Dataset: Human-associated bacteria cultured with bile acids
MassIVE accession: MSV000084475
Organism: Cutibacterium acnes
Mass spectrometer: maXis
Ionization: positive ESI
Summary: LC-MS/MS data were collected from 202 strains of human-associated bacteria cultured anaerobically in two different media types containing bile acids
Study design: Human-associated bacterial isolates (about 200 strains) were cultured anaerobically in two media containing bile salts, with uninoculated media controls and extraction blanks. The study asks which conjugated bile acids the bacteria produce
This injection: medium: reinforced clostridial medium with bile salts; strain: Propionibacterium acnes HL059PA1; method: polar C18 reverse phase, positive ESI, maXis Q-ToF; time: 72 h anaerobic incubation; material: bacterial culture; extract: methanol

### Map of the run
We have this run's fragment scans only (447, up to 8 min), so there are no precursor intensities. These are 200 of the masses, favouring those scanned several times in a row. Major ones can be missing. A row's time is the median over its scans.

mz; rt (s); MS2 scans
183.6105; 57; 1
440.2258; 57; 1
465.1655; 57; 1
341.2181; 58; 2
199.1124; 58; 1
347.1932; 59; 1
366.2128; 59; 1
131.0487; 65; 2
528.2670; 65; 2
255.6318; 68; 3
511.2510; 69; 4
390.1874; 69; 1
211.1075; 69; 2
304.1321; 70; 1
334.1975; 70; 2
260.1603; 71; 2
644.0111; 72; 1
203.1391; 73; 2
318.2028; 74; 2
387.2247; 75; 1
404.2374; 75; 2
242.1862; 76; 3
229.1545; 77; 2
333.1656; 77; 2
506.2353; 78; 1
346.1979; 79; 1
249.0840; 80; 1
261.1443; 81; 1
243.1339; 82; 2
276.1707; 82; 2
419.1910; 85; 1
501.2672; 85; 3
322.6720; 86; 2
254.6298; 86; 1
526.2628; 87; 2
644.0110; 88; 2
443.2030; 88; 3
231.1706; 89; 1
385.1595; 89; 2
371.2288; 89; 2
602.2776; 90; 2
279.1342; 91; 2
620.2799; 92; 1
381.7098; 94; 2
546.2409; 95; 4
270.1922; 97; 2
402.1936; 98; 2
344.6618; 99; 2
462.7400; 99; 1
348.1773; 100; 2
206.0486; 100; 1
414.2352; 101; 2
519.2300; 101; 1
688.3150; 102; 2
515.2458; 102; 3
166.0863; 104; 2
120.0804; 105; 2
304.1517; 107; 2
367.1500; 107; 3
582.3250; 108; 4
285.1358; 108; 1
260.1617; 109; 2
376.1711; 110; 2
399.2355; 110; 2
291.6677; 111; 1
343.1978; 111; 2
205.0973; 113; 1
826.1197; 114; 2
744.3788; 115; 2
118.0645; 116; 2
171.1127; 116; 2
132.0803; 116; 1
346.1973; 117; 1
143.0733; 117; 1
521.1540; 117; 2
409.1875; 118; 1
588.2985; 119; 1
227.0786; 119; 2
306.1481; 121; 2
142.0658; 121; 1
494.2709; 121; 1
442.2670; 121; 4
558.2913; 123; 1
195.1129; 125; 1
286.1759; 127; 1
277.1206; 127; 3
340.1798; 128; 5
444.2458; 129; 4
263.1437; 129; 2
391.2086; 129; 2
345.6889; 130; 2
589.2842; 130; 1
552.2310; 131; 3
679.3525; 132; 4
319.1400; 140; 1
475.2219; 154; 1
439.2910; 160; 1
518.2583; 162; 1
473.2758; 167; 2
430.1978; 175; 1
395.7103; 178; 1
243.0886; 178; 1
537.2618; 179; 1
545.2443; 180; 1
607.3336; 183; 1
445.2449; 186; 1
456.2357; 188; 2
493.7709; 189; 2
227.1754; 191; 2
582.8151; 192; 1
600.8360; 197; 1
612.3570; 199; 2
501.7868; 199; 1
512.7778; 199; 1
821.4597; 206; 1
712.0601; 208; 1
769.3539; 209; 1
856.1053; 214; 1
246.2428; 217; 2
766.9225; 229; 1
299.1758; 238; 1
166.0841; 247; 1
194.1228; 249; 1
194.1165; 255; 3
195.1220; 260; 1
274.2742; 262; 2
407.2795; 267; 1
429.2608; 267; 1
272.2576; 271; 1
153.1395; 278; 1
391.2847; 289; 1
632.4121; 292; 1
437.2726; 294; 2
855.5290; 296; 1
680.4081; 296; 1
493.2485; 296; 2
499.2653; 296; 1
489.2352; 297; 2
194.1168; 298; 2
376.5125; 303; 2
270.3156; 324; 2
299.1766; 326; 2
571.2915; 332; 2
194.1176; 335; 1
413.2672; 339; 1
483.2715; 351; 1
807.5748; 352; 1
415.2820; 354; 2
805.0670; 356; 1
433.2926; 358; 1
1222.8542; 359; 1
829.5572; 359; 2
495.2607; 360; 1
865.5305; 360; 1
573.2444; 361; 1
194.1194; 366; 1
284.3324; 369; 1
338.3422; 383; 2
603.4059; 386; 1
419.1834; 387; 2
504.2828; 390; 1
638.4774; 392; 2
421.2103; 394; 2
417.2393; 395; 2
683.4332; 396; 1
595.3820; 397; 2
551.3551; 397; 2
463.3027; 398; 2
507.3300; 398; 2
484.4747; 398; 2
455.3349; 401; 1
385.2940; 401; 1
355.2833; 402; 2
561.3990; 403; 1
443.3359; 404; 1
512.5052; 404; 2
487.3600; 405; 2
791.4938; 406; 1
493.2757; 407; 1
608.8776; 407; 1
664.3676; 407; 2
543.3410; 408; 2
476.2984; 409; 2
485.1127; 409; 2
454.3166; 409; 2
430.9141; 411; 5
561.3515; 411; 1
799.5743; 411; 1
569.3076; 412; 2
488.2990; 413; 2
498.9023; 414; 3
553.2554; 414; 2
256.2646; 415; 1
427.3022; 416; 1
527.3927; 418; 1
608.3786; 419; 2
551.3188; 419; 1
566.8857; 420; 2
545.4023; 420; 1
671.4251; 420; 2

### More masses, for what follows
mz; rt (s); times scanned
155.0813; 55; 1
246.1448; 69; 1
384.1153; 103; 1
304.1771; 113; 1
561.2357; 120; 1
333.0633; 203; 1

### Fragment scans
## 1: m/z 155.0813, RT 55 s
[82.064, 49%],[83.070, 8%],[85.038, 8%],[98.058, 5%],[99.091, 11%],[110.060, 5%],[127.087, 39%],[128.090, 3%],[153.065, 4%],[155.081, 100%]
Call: Likely Cyclo-prolylglycine, O=C1NCC(=O)N2CCCC12 or a close isomer (C7H10N2O2, [M+H]+). Estimated probability 0.80.
Peaks: 82.064: C5H8N+ (C2H3NO2 lost); 99.091: C5H11N2+ (C2O2 lost); 110.060: C6H8NO+ (CH3NO lost); 127.087: C6H11N2O+ (CO lost); 155.081: C7H11N2O2+ (precursor)

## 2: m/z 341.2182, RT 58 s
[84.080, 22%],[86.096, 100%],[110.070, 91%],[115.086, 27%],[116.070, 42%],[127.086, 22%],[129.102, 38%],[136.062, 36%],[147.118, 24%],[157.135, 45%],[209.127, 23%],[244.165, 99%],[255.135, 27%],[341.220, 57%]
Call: Likely prolylprolyllysine, NCCCCC(NC(=O)C1CCCN1C(=O)C1CCCN1)C(=O)O or a close isomer (C16H28N4O4, [M+H]+). A better scan would help confirm this. Estimated probability 0.71.
Chance of each structure for C16H28N4O4 [M+H]+: 32% prolylprolyllysine, NCCCCC(NC(=O)C1CCCN1C(=O)C1CCCN1)C(=O)O; 68% none of these
Peaks: 84.080: C5H10N+; 86.096: C5H12N+; 110.070: C5H8N3+; 115.086: C5H11N2O+; 116.070: C5H10NO2+; 127.086: C6H11N2O+; 129.102: C6H13N2O+; 136.062: C7H8N2O+•; 147.118: C11H15+ (C5H14N4O4 lost); 244.165: C11H22N3O3+ (C5H7NO lost); 255.135: C12H19N2O4+ (C4H10N2 lost); 341.220: C16H29N4O4+ (precursor)

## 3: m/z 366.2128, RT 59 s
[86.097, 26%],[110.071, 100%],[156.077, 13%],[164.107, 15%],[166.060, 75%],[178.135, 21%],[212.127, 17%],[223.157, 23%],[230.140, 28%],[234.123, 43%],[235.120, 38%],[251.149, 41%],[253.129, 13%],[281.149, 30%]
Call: [M+H]+ of C17H27N5O4; a weak lead is CCC(C)C(N)C(=O)NC(Cc1cnc[nH]1)C(=O)N1CCCC1C(=O)O or something close to it. Estimated probability 0.52.
Peaks: 86.097: C5H12N+; 110.071: C5H8N3+; 156.077: C6H10N3O2+; 164.107: C10H14NO+; 166.060: C7H8N3O2+; 212.127: C11H18NO3+ (C6H10N4O lost); 223.157: C13H21NO2+•; 234.123: C12H16N3O2+ (C5H12N2O2 lost); 251.149: C12H19N4O2+ (C5H9NO2 lost); 253.129: C11H17N4O3+ (C6H11NO lost); 281.149: C14H21N2O4+ (C3H7N3 lost)

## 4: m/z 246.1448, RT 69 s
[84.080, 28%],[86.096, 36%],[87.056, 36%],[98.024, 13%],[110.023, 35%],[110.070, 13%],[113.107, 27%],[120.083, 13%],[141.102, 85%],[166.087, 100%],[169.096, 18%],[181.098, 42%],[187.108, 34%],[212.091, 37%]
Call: [M+H]+ of C10H19N3O4; a weak lead is Asn-Leu, CC(C)CC(NC(=O)C(N)CC(N)=O)C(=O)O or something close to it. Estimated probability 0.52. Likely class: Carboxylic acids and derivatives.
Chance of each structure for C10H19N3O4 [M+H]+: 40% Asn-Leu, CC(C)CC(NC(=O)C(N)CC(N)=O)C(=O)O; 5% Asparaginyl-Isoleucine, CCC(C)C(NC(=O)C(N)CC(N)=O)C(=O)O; 55% none of these
Peaks: 86.096: C5H12N+ (C5H8N2O4 lost); 87.056: C3H7N2O+ (C7H13NO3 lost); 98.024: C4H4NO2+ (C6H16N2O2 lost); 110.023: C5H4NO2+; 113.107: C6H13N2+ (C4H7NO4 lost); 141.102: C7H13N2O+ (C3H7NO3 lost); 166.087: C9H12NO2+; 169.096: C8H13N2O2+ (C2H7NO2 lost); 181.098: C9H13N2O2+; 187.108: C8H15N2O3+ (C2H5NO lost)

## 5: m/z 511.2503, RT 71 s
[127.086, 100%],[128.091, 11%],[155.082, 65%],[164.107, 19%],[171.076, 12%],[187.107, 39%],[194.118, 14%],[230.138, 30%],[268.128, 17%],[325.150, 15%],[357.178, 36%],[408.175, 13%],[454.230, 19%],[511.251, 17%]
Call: [M+H]+ of C22H34N6O8; a weak lead is CC(NC(=O)C1CCCN1C(=O)CNC(=O)C1CC(O)CN1C(=O)C1CCCN1C(=O)CN)C(=O)O or something close to it. Estimated probability 0.69.
Peaks: 127.086: C6H11N2O+; 155.082: C7H11N2O2+; 164.107: C10H14NO+; 171.076: C7H11N2O3+; 187.107: C8H15N2O3+; 194.118: C11H16NO2+; 325.150: C14H21N4O5+ (C8H14N2O3 lost); 357.178: C15H25N4O6+ (C7H10N2O2 lost); 408.175: C19H26N3O7+ (C3H9N3O lost); 454.230: C20H32N5O7+ (C2H3NO lost); 511.251: C22H35N6O8+ (precursor)

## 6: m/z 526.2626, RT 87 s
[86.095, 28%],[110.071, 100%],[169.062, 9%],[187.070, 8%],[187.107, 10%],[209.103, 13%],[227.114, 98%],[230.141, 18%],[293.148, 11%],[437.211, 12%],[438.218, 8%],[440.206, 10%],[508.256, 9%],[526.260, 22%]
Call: [M+H]+ of C22H35N7O8; a weak lead is CC(C)CC(NC(=O)CNC(=O)C(N)CCC(=O)O)C(=O)NC(Cc1cnc[nH]1)C(=O)NC(C)C(=O)O or something close to it. Estimated probability 0.51. Likely class: Polypeptides.
Chance of each structure for C22H35N7O8 [M+H]+: 13% CC(C)CC(NC(=O)CNC(=O)C(N)CCC(=O)O)C(=O)NC(Cc1cnc[nH]1)C(=O)NC(C)C(=O)O; 87% none of these
Peaks: 110.071: C5H8N3+; 187.107: C8H15N2O3+; 440.206: C21H26N7O4+; 526.260: C22H36N7O8+ (precursor)

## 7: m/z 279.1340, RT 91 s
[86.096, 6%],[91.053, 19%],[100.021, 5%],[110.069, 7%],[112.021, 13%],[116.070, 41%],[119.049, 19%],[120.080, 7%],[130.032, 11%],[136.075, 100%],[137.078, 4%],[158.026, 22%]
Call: tyrosyl-proline, NC(Cc1ccc(O)cc1)C(=O)N1CCCC1C(=O)O or a close isomer (C14H18N2O4, [M+H]+). Estimated probability 0.94.
Peaks: 86.096: C5H12N+ (C9H7NO4 lost); 91.053: C7H7+ (C7H12N2O4 lost); 116.070: C5H10NO2+ (C9H9NO2 lost); 119.049: C8H7O+ (C6H12N2O3 lost); 120.080: C8H10N+ (C6H9NO4 lost); 136.075: C8H10NO+ (C6H9NO3 lost)

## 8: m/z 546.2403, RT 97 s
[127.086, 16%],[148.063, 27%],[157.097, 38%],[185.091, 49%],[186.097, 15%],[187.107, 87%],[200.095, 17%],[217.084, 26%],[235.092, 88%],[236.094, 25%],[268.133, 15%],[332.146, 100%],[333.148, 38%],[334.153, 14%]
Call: Likely formula C22H35N5O11 ([M+H]+, ion C22H36N5O11+). Estimated probability 0.92. Likely class: Polypeptides.
Chance of each structure for C22H35N5O11 [M+H]+: 22% CC(C)C(NC(=O)C(N)CC(=O)O)C(=O)N1CCCC1C(=O)NC(CO)C(=O)NC(CCC(=O)O)C(=O)O (in silico); 78% none of these
Peaks: 127.086: C6H11N2O+; 148.063: C8H8N2O+•; 157.097: C7H13N2O2+; 185.091: C8H13N2O3+; 187.107: C8H15N2O3+; 200.095: C12H12N2O+•; 217.084: C11H11N3O2+•; 235.092: C8H15N2O6+; 268.133: C17H18NO2+; 332.146: C13H22N3O7+

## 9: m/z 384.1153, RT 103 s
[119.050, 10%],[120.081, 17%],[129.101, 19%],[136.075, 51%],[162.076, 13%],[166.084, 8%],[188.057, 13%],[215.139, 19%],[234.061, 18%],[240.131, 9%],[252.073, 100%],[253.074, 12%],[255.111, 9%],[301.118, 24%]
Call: [M+H]+ of C14H17N5O8, probably S-N6-succinyladenosine, O=C(O)CC(Nc1ncnc2c1ncn2C1OC(CO)C(O)C1O)C(=O)O. Estimated probability 0.77. Likely class: Purine nucleosides.
Chance of each structure for C14H17N5O8 [M+H]+: 77% S-N6-succinyladenosine, O=C(O)CC(Nc1ncnc2c1ncn2C1OC(CO)C(O)C1O)C(=O)O; 23% none of these
Peaks: 119.050: C8H7O+; 120.081: C8H10N+; 129.101: C6H13N2O+; 136.075: C8H10NO+; 162.076: C6H12NO4+; 188.057: C8H6N5O+ (C6H12O7 lost); 252.073: C9H10N5O4+ (C5H8O4 lost)

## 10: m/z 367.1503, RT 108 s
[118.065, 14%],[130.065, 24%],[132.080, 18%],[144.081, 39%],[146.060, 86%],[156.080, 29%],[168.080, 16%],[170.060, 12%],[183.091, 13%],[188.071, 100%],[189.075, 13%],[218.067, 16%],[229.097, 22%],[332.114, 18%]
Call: [M+H]+ of C17H22N2O7. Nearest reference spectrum 1-beta-D-Glucopyranosyl-L-tryptophan, NC(Cc1cn(C2OC(CO)C(O)C(O)C2O)c2ccccc12)C(=O)O; the fit is partial, so an isomer is as likely. Class: Nucleoside and nucleotide analogues.
Peaks: 118.065: C8H8N+; 130.065: C9H8N+; 132.080: C9H10N+; 144.081: C10H10N+; 146.060: C9H8NO+; 156.080: C11H10N+; 168.080: C12H10N+ (C5H13NO7 lost); 170.060: C11H8NO+ (C6H15NO6 lost); 183.091: C12H11N2+ (C5H12O7 lost); 188.071: C11H10NO2+ (C6H13NO5 lost); 218.067: C8H12NO6+ (C9H11NO lost); 229.097: C13H13N2O2+ (C4H10O5 lost); 332.114: C17H18NO6+ (H2O + NH3 lost)

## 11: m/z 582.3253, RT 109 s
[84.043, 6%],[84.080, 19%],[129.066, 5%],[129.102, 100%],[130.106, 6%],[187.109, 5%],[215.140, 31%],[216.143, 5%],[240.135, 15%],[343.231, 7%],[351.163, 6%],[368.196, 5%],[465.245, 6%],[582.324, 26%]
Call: Likely formula C26H43N7O8 ([M+H]+, ion C26H44N7O8+). Estimated probability 0.97.
Peaks: 84.080: C5H10N+; 129.066: C5H9N2O2+; 129.102: C6H13N2O+; 187.109: C8H15N2O3+; 215.140: C10H19N2O3+; 240.135: C11H18N3O3+; 343.231: C11H31N6O6+; 351.163: C11H23N6O7+; 465.245: C21H33N6O6+ (C5H11NO2 lost); 582.324: C26H44N7O8+ (precursor)

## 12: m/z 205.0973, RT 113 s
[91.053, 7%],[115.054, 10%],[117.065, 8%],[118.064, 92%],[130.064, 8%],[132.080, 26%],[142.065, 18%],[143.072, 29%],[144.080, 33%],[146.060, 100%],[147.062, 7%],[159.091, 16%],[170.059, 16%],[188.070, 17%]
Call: [M+H]+, C11H12N2O2, NC(Cc1c[nH]c2ccccc12)C(=O)O, Tryptophan [level 2].
Peaks: 115.054: C9H7+ (C2H6N2O2 lost); 117.065: C4H9N2O2+ (C7H4 lost); 118.064: C8H8N+ (C3H5NO2 lost); 130.064: C9H8N+ indolylmethyl (quinolinium); 132.080: C9H10N+ (C2H3NO2 lost); 142.065: C10H8N+ (CH5NO2 lost); 143.072: C10H9N+•; 144.080: C10H10N+ (CH3NO2 lost); 146.060: C9H8NO+ (C2H5NO lost); 159.091: C10H11N2+ tryptophan immonium; 170.059: C11H8NO+ (H2O + NH3 lost); 188.070: C11H10NO2+ (NH3 lost)

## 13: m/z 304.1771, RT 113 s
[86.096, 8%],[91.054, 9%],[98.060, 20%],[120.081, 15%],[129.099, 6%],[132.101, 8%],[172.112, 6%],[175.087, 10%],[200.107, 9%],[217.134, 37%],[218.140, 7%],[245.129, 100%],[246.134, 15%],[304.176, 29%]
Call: Likely N=C(N)NCCCC1NC(=O)C(Cc2ccccc2)NC1=O or a close isomer (C15H21N5O2, [M+H]+). Estimated probability 0.73. Likely class: Carboxylic acids and derivatives.
Peaks: 86.096: C5H12N+; 91.054: C7H7+; 98.060: C5H8NO+; 120.081: C8H10N+ (C7H12N4O2 lost); 132.101: C6H14NO2+ (C9H8N4 lost); 172.112: C12H14N+ (C3H8N4O2 lost); 175.087: C10H11N2O+ (C5H11N3O lost); 200.107: C13H14NO+ (C2H8N4O lost); 217.134: C13H17N2O+ (C2H5N3O lost); 245.129: C14H17N2O2+ (CH5N3 lost); 304.176: C15H22N5O2+ (precursor)

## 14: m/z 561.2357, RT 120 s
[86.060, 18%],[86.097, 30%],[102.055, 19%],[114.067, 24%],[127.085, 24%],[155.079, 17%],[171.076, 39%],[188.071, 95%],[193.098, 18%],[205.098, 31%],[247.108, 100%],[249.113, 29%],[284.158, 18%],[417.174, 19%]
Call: [M+NH4]+ of C23H34N3O10P; a weak lead is phosphoramidon, CC(C)CC(NP(=O)(O)OC1OC(C)C(O)C(O)C1O)C(=O)NC(Cc1c[nH]c2ccccc12)C(=O)O or something close to it. A better scan would help confirm this. Estimated probability 0.50.
Chance of each structure for C23H34N3O10P [M+NH4]+: 25% phosphoramidon, CC(C)CC(NP(=O)(O)OC1OC(C)C(O)C(O)C1O)C(=O)NC(Cc1c[nH]c2ccccc12)C(=O)O; 75% none of these
Peaks: 86.060: C4H8NO+; 86.097: C5H12N+; 102.055: C4H8NO2+; 114.067: C4H8N3O+; 171.076: C7H11N2O3+; 188.071: C11H10NO2+

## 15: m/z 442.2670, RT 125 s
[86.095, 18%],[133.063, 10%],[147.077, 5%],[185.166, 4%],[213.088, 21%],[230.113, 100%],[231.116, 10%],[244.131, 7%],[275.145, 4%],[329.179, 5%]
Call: Likely formula C20H35N5O6 ([M+H]+, ion C20H36N5O6+). Estimated probability 0.93.
Chance of each structure for C20H35N5O6 [M+H]+: 8% CCC(C)C(N)C(=O)NC(C(=O)N1CCCC1C(=O)NC(CC(N)=O)C(=O)O)C(C)C (in silico); 4% CC(C)CC(N)C(=O)NC(C(=O)N1CCCC1C(=O)NC(CC(N)=O)C(=O)O)C(C)C (in silico); 88% none of these
Peaks: 133.063: C7H7N3+•; 147.077: C5H11N2O3+; 213.088: C9H13N2O4+; 230.113: C9H16N3O4+

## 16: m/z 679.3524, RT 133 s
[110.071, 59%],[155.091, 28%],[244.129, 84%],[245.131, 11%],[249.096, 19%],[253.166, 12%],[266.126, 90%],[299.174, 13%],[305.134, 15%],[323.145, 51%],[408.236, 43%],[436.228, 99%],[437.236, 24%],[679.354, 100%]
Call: Likely formula C29H46N10O9 ([M+H]+, ion C29H47N10O9+). Estimated probability 0.98.
Chance of each structure for C29H46N10O9 [M+H]+: 46% CC(C)CC(NC(=O)CNC(=O)C(CCC(N)=O)NC(=O)C(N)Cc1cnc[nH]1)C(=O)N1CCCC1C(=O)NC(CCC(N)=O)C(=O)O; 5% CCC(C)C(NC(=O)CNC(=O)C(CCC(N)=O)NC(=O)C(N)Cc1cnc[nH]1)C(=O)N1CCCC1C(=O)NC(CCC(N)=O)C(=O)O (in silico); 49% none of these
Peaks: 110.071: C5H8N3+; 679.354: C29H47N10O9+ (precursor)

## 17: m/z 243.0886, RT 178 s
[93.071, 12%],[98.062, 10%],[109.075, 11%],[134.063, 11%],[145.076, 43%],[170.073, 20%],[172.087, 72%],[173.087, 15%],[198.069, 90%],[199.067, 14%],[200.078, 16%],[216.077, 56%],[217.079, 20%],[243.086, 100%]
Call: [M+H]+ of C12H10N4O2, probably lumichrome, Cc1cc2nc3[nH]c(=O)[nH]c(=O)c3nc2cc1C.

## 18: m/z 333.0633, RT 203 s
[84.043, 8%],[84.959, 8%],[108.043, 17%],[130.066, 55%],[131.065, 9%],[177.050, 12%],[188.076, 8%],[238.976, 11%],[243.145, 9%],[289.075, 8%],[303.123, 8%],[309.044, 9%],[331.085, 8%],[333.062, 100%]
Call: Likely Sulfadimethoxine, COc1cc(NS(=O)(=O)c2ccc(N)cc2)nc(OC)n1 or a close isomer (C12H14N4O4S, [M+Na]+). This ion alone may not settle the call. Estimated probability 0.81.
Peaks: 108.043: C4H4N4+•; 130.066: C9H8N+; 177.050: C6H8N3NaO2+•; 333.062: C12H14N4NaO4S+ (precursor)

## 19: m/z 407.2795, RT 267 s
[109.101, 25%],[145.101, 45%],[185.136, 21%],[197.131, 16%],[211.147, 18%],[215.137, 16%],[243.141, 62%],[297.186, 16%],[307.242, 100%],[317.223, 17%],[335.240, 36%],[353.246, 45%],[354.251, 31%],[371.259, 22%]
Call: [M+H]+ of C24H38O5; a weak lead is 3-alpha-7-beta-12-keto, CC(CCC(=O)O)C1CCC2C3C(O)CC4CC(O)CCC4(C)C3CC(=O)C12C or something close to it. Much of the strong signal is not assigned to this ion.

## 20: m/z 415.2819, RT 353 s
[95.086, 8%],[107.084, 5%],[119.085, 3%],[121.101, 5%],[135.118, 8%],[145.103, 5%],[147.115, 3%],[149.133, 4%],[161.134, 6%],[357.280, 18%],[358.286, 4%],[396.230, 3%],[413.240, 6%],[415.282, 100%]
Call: [M+Na]+ of C24H40O4. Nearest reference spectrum ChenoDeoxyCholic acid, CC(CCC(=O)O)C1CCC2C3C(O)CC4CC(O)CCC4(C)C3CCC12C; the fit is partial, so an isomer is as likely. Alternative with the same formula: CC(CCC(=O)O)C1CCC2C3CCC4C(O)C(O)CCC4(C)C3CCC12C. Compound class: Lipids and lipid-like molecules / Steroids and steroid derivatives.
Peaks: 95.086: C7H11+; 119.085: C9H11+; 121.101: C9H13+; 135.118: C10H15+; 149.133: C11H17+; 357.280: C24H37O2+; 415.282: C24H40NaO4+ (precursor)

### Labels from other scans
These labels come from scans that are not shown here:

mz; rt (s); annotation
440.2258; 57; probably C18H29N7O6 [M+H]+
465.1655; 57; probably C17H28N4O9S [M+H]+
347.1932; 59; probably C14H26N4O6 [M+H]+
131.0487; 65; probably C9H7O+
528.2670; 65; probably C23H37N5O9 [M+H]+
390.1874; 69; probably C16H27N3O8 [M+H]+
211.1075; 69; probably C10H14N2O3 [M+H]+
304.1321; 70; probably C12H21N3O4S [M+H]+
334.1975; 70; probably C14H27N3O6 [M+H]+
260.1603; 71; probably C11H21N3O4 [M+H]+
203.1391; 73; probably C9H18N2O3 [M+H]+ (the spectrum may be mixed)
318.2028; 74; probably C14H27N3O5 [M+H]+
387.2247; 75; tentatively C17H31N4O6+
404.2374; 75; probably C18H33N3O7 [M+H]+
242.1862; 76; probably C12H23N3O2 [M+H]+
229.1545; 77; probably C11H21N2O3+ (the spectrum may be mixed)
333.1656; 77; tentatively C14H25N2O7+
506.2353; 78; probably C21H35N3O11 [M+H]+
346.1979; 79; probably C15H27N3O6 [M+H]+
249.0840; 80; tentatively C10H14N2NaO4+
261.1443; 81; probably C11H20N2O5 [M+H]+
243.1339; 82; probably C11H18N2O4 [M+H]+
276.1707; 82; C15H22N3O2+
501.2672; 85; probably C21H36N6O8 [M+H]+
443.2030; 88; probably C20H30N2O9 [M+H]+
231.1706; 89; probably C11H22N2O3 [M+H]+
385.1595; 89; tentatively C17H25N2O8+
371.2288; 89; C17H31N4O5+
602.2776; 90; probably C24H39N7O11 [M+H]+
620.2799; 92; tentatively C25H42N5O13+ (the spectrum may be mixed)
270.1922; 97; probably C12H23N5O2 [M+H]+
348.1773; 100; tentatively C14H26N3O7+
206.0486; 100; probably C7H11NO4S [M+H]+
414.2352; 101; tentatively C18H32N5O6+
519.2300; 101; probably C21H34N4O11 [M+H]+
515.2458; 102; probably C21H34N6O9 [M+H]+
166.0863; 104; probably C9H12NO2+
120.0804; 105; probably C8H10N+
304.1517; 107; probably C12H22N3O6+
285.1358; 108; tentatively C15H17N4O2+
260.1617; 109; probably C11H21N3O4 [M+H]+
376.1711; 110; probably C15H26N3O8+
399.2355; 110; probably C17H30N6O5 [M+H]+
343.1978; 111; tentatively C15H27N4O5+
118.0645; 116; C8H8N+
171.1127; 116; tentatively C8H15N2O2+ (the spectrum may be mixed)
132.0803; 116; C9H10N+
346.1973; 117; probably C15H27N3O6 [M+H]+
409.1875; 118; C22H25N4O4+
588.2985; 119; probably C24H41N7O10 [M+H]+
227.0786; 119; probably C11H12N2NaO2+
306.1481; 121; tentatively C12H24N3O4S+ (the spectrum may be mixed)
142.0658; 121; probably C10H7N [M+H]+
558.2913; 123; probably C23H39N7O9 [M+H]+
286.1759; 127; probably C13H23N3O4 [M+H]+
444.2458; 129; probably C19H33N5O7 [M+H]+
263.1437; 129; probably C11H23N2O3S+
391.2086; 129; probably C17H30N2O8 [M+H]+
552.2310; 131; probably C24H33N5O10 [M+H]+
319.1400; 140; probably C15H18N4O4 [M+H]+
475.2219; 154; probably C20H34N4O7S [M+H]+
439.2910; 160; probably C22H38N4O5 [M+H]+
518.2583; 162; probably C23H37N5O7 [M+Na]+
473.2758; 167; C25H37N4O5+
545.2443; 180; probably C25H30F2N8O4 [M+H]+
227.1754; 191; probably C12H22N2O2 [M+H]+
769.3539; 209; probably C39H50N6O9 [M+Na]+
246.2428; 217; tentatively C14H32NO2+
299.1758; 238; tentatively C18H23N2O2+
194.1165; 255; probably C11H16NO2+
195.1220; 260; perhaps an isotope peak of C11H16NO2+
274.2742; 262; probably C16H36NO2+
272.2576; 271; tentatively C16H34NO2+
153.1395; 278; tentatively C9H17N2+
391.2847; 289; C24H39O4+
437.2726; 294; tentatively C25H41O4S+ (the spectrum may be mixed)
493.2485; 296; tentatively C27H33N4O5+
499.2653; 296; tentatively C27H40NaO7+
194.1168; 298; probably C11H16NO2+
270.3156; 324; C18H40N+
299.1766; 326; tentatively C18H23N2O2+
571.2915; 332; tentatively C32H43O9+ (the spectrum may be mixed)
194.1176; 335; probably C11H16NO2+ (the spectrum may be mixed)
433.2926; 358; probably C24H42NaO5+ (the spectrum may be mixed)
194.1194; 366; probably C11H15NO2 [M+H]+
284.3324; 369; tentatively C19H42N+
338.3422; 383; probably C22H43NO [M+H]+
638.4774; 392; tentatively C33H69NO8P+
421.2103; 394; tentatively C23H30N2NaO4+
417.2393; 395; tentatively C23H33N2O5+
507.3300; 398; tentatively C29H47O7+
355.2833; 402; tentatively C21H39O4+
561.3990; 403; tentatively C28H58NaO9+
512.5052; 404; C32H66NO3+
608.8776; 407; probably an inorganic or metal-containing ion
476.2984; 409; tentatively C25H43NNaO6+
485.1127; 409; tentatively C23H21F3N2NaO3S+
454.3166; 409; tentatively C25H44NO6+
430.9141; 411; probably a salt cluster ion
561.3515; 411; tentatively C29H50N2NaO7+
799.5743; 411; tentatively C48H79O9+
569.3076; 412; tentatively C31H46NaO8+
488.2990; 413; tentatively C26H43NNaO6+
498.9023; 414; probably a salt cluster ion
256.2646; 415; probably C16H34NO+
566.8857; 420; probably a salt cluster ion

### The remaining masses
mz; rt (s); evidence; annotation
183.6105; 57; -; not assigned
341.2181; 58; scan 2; likely prolylprolyllysine or an isomer, C16H28N4O4 [M+H]+
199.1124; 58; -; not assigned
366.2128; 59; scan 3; tentatively CCC(C)C(N)C(=O)NC(Cc1cnc[nH]1)C(=O)N1CCCC1C(=O)O or an isomer, C17H27N5O4 [M+H]+
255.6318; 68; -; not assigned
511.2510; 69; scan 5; tentatively CC(NC(=O)C1CCCN1C(=O)CNC(=O)C1CC(O)CN1C(=O)C1CCCN1C(=O)CN)C(=O)O or an isomer, C22H34N6O8 [M+H]+
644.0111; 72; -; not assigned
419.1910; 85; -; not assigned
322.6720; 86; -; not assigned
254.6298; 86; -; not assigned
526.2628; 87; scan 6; tentatively CC(C)CC(NC(=O)CNC(=O)C(N)CCC(=O)O)C(=O)NC(Cc1cnc[nH]1)C(=O)NC(C)C(=O)O or an isomer, C22H35N7O8 [M+H]+
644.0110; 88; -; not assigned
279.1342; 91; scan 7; tyrosyl-proline or an isomer, C14H18N2O4 [M+H]+
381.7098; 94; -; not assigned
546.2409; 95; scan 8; probably C22H35N5O11 [M+H]+
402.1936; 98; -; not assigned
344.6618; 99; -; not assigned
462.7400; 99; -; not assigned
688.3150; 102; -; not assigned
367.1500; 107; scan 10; tentatively 1-beta-D-Glucopyranosyl-L-tryptophan or an isomer, C17H22N2O7 [M+H]+
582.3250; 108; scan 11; probably C26H43N7O8 [M+H]+
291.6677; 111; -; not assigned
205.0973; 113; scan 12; putatively Tryptophan, C11H12N2O2 [M+H]+
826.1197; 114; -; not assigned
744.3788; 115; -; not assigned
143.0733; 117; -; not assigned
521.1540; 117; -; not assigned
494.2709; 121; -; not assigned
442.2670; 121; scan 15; probably C20H35N5O6 [M+H]+
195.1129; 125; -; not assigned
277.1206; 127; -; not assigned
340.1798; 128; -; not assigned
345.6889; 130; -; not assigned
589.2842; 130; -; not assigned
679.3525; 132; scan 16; probably C29H46N10O9 [M+H]+
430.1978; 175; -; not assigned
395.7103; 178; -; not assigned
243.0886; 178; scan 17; likely lumichrome, C12H10N4O2 [M+H]+
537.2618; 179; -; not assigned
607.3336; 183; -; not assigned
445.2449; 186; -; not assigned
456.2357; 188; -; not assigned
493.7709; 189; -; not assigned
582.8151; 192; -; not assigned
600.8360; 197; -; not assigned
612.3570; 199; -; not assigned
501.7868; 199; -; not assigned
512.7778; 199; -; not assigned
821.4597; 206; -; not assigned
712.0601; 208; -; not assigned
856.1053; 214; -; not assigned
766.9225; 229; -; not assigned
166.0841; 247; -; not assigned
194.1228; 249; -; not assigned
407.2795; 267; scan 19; tentatively 3-alpha-7-beta-12-keto or an isomer, C24H38O5 [M+H]+ (the spectrum may be mixed)
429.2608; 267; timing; probably [M+Na]+ of the molecule that gives 407.2795 (tentatively 3-alpha-7-beta-12-keto or an isomer)
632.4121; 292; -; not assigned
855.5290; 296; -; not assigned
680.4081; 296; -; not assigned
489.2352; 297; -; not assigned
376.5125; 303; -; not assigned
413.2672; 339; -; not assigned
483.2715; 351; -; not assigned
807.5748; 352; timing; probably [2M+Na]+ of the molecule that gives 415.2820 (tentatively ChenoDeoxyCholic acid or an isomer)
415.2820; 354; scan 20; tentatively ChenoDeoxyCholic acid or an isomer, C24H40O4 [M+Na]+
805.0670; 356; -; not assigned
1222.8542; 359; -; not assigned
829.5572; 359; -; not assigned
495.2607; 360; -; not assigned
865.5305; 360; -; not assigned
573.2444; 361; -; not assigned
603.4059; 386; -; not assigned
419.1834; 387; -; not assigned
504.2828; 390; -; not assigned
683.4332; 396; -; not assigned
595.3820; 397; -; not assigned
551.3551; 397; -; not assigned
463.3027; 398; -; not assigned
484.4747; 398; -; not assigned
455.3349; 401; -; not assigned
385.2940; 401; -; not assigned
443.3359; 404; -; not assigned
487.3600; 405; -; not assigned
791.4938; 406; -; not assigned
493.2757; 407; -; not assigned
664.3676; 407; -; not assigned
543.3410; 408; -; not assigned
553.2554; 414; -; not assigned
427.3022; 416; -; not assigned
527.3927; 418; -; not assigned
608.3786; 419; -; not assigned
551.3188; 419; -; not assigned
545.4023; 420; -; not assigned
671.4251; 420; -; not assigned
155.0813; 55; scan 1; likely Cyclo-prolylglycine or an isomer, C7H10N2O2 [M+H]+
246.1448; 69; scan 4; tentatively Asn-Leu or an isomer, C10H19N3O4 [M+H]+
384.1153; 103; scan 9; likely S-N6-succinyladenosine, C14H17N5O8 [M+H]+
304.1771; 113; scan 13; likely N=C(N)NCCCC1NC(=O)C(Cc2ccccc2)NC1=O or an isomer, C15H21N5O2 [M+H]+
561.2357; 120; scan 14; tentatively phosphoramidon or an isomer, C23H34N3O10P [M+NH4]+
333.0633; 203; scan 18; likely Sulfadimethoxine or an isomer, C12H14N4O4S [M+Na]+, often an added standard

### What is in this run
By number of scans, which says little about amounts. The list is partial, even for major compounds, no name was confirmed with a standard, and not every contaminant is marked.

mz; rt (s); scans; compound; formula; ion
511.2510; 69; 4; tentatively CC(NC(=O)C1CCCN1C(=O)CNC(=O)C1CC(O)CN1C(=O)C1CCCN1C(=O)CN)C(=O)O or an isomer; C22H34N6O8; [M+H]+
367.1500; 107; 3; tentatively 1-beta-D-Glucopyranosyl-L-tryptophan or an isomer; C17H22N2O7; [M+H]+
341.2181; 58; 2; likely prolylprolyllysine or an isomer; C16H28N4O4; [M+H]+
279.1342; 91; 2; tyrosyl-proline or an isomer; C14H18N2O4; [M+H]+
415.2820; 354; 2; tentatively ChenoDeoxyCholic acid or an isomer; C24H40O4; [M+Na]+
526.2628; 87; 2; tentatively CC(C)CC(NC(=O)CNC(=O)C(N)CCC(=O)O)C(=O)NC(Cc1cnc[nH]1)C(=O)NC(C)C(=O)O or an isomer; C22H35N7O8; [M+H]+
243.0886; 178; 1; likely lumichrome; C12H10N4O2; [M+H]+
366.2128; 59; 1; tentatively CCC(C)C(N)C(=O)NC(Cc1cnc[nH]1)C(=O)N1CCCC1C(=O)O or an isomer; C17H27N5O4; [M+H]+
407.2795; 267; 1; tentatively 3-alpha-7-beta-12-keto or an isomer (the spectrum may be mixed); C24H38O5; [M+H]+
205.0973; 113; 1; putatively Tryptophan; C11H12N2O2; [M+H]+
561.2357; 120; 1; tentatively phosphoramidon or an isomer; C23H34N3O10P; [M+NH4]+
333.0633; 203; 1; likely Sulfadimethoxine or an isomer, often an added standard; C12H14N4O4S; [M+Na]+
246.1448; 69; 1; tentatively Asn-Leu or an isomer; C10H19N3O4; [M+H]+
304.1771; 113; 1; likely N=C(N)NCCCC1NC(=O)C(Cc2ccccc2)NC1=O or an isomer; C15H21N5O2; [M+H]+
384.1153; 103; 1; likely S-N6-succinyladenosine; C14H17N5O8; [M+H]+
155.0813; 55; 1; likely Cyclo-prolylglycine or an isomer; C7H10N2O2; [M+H]+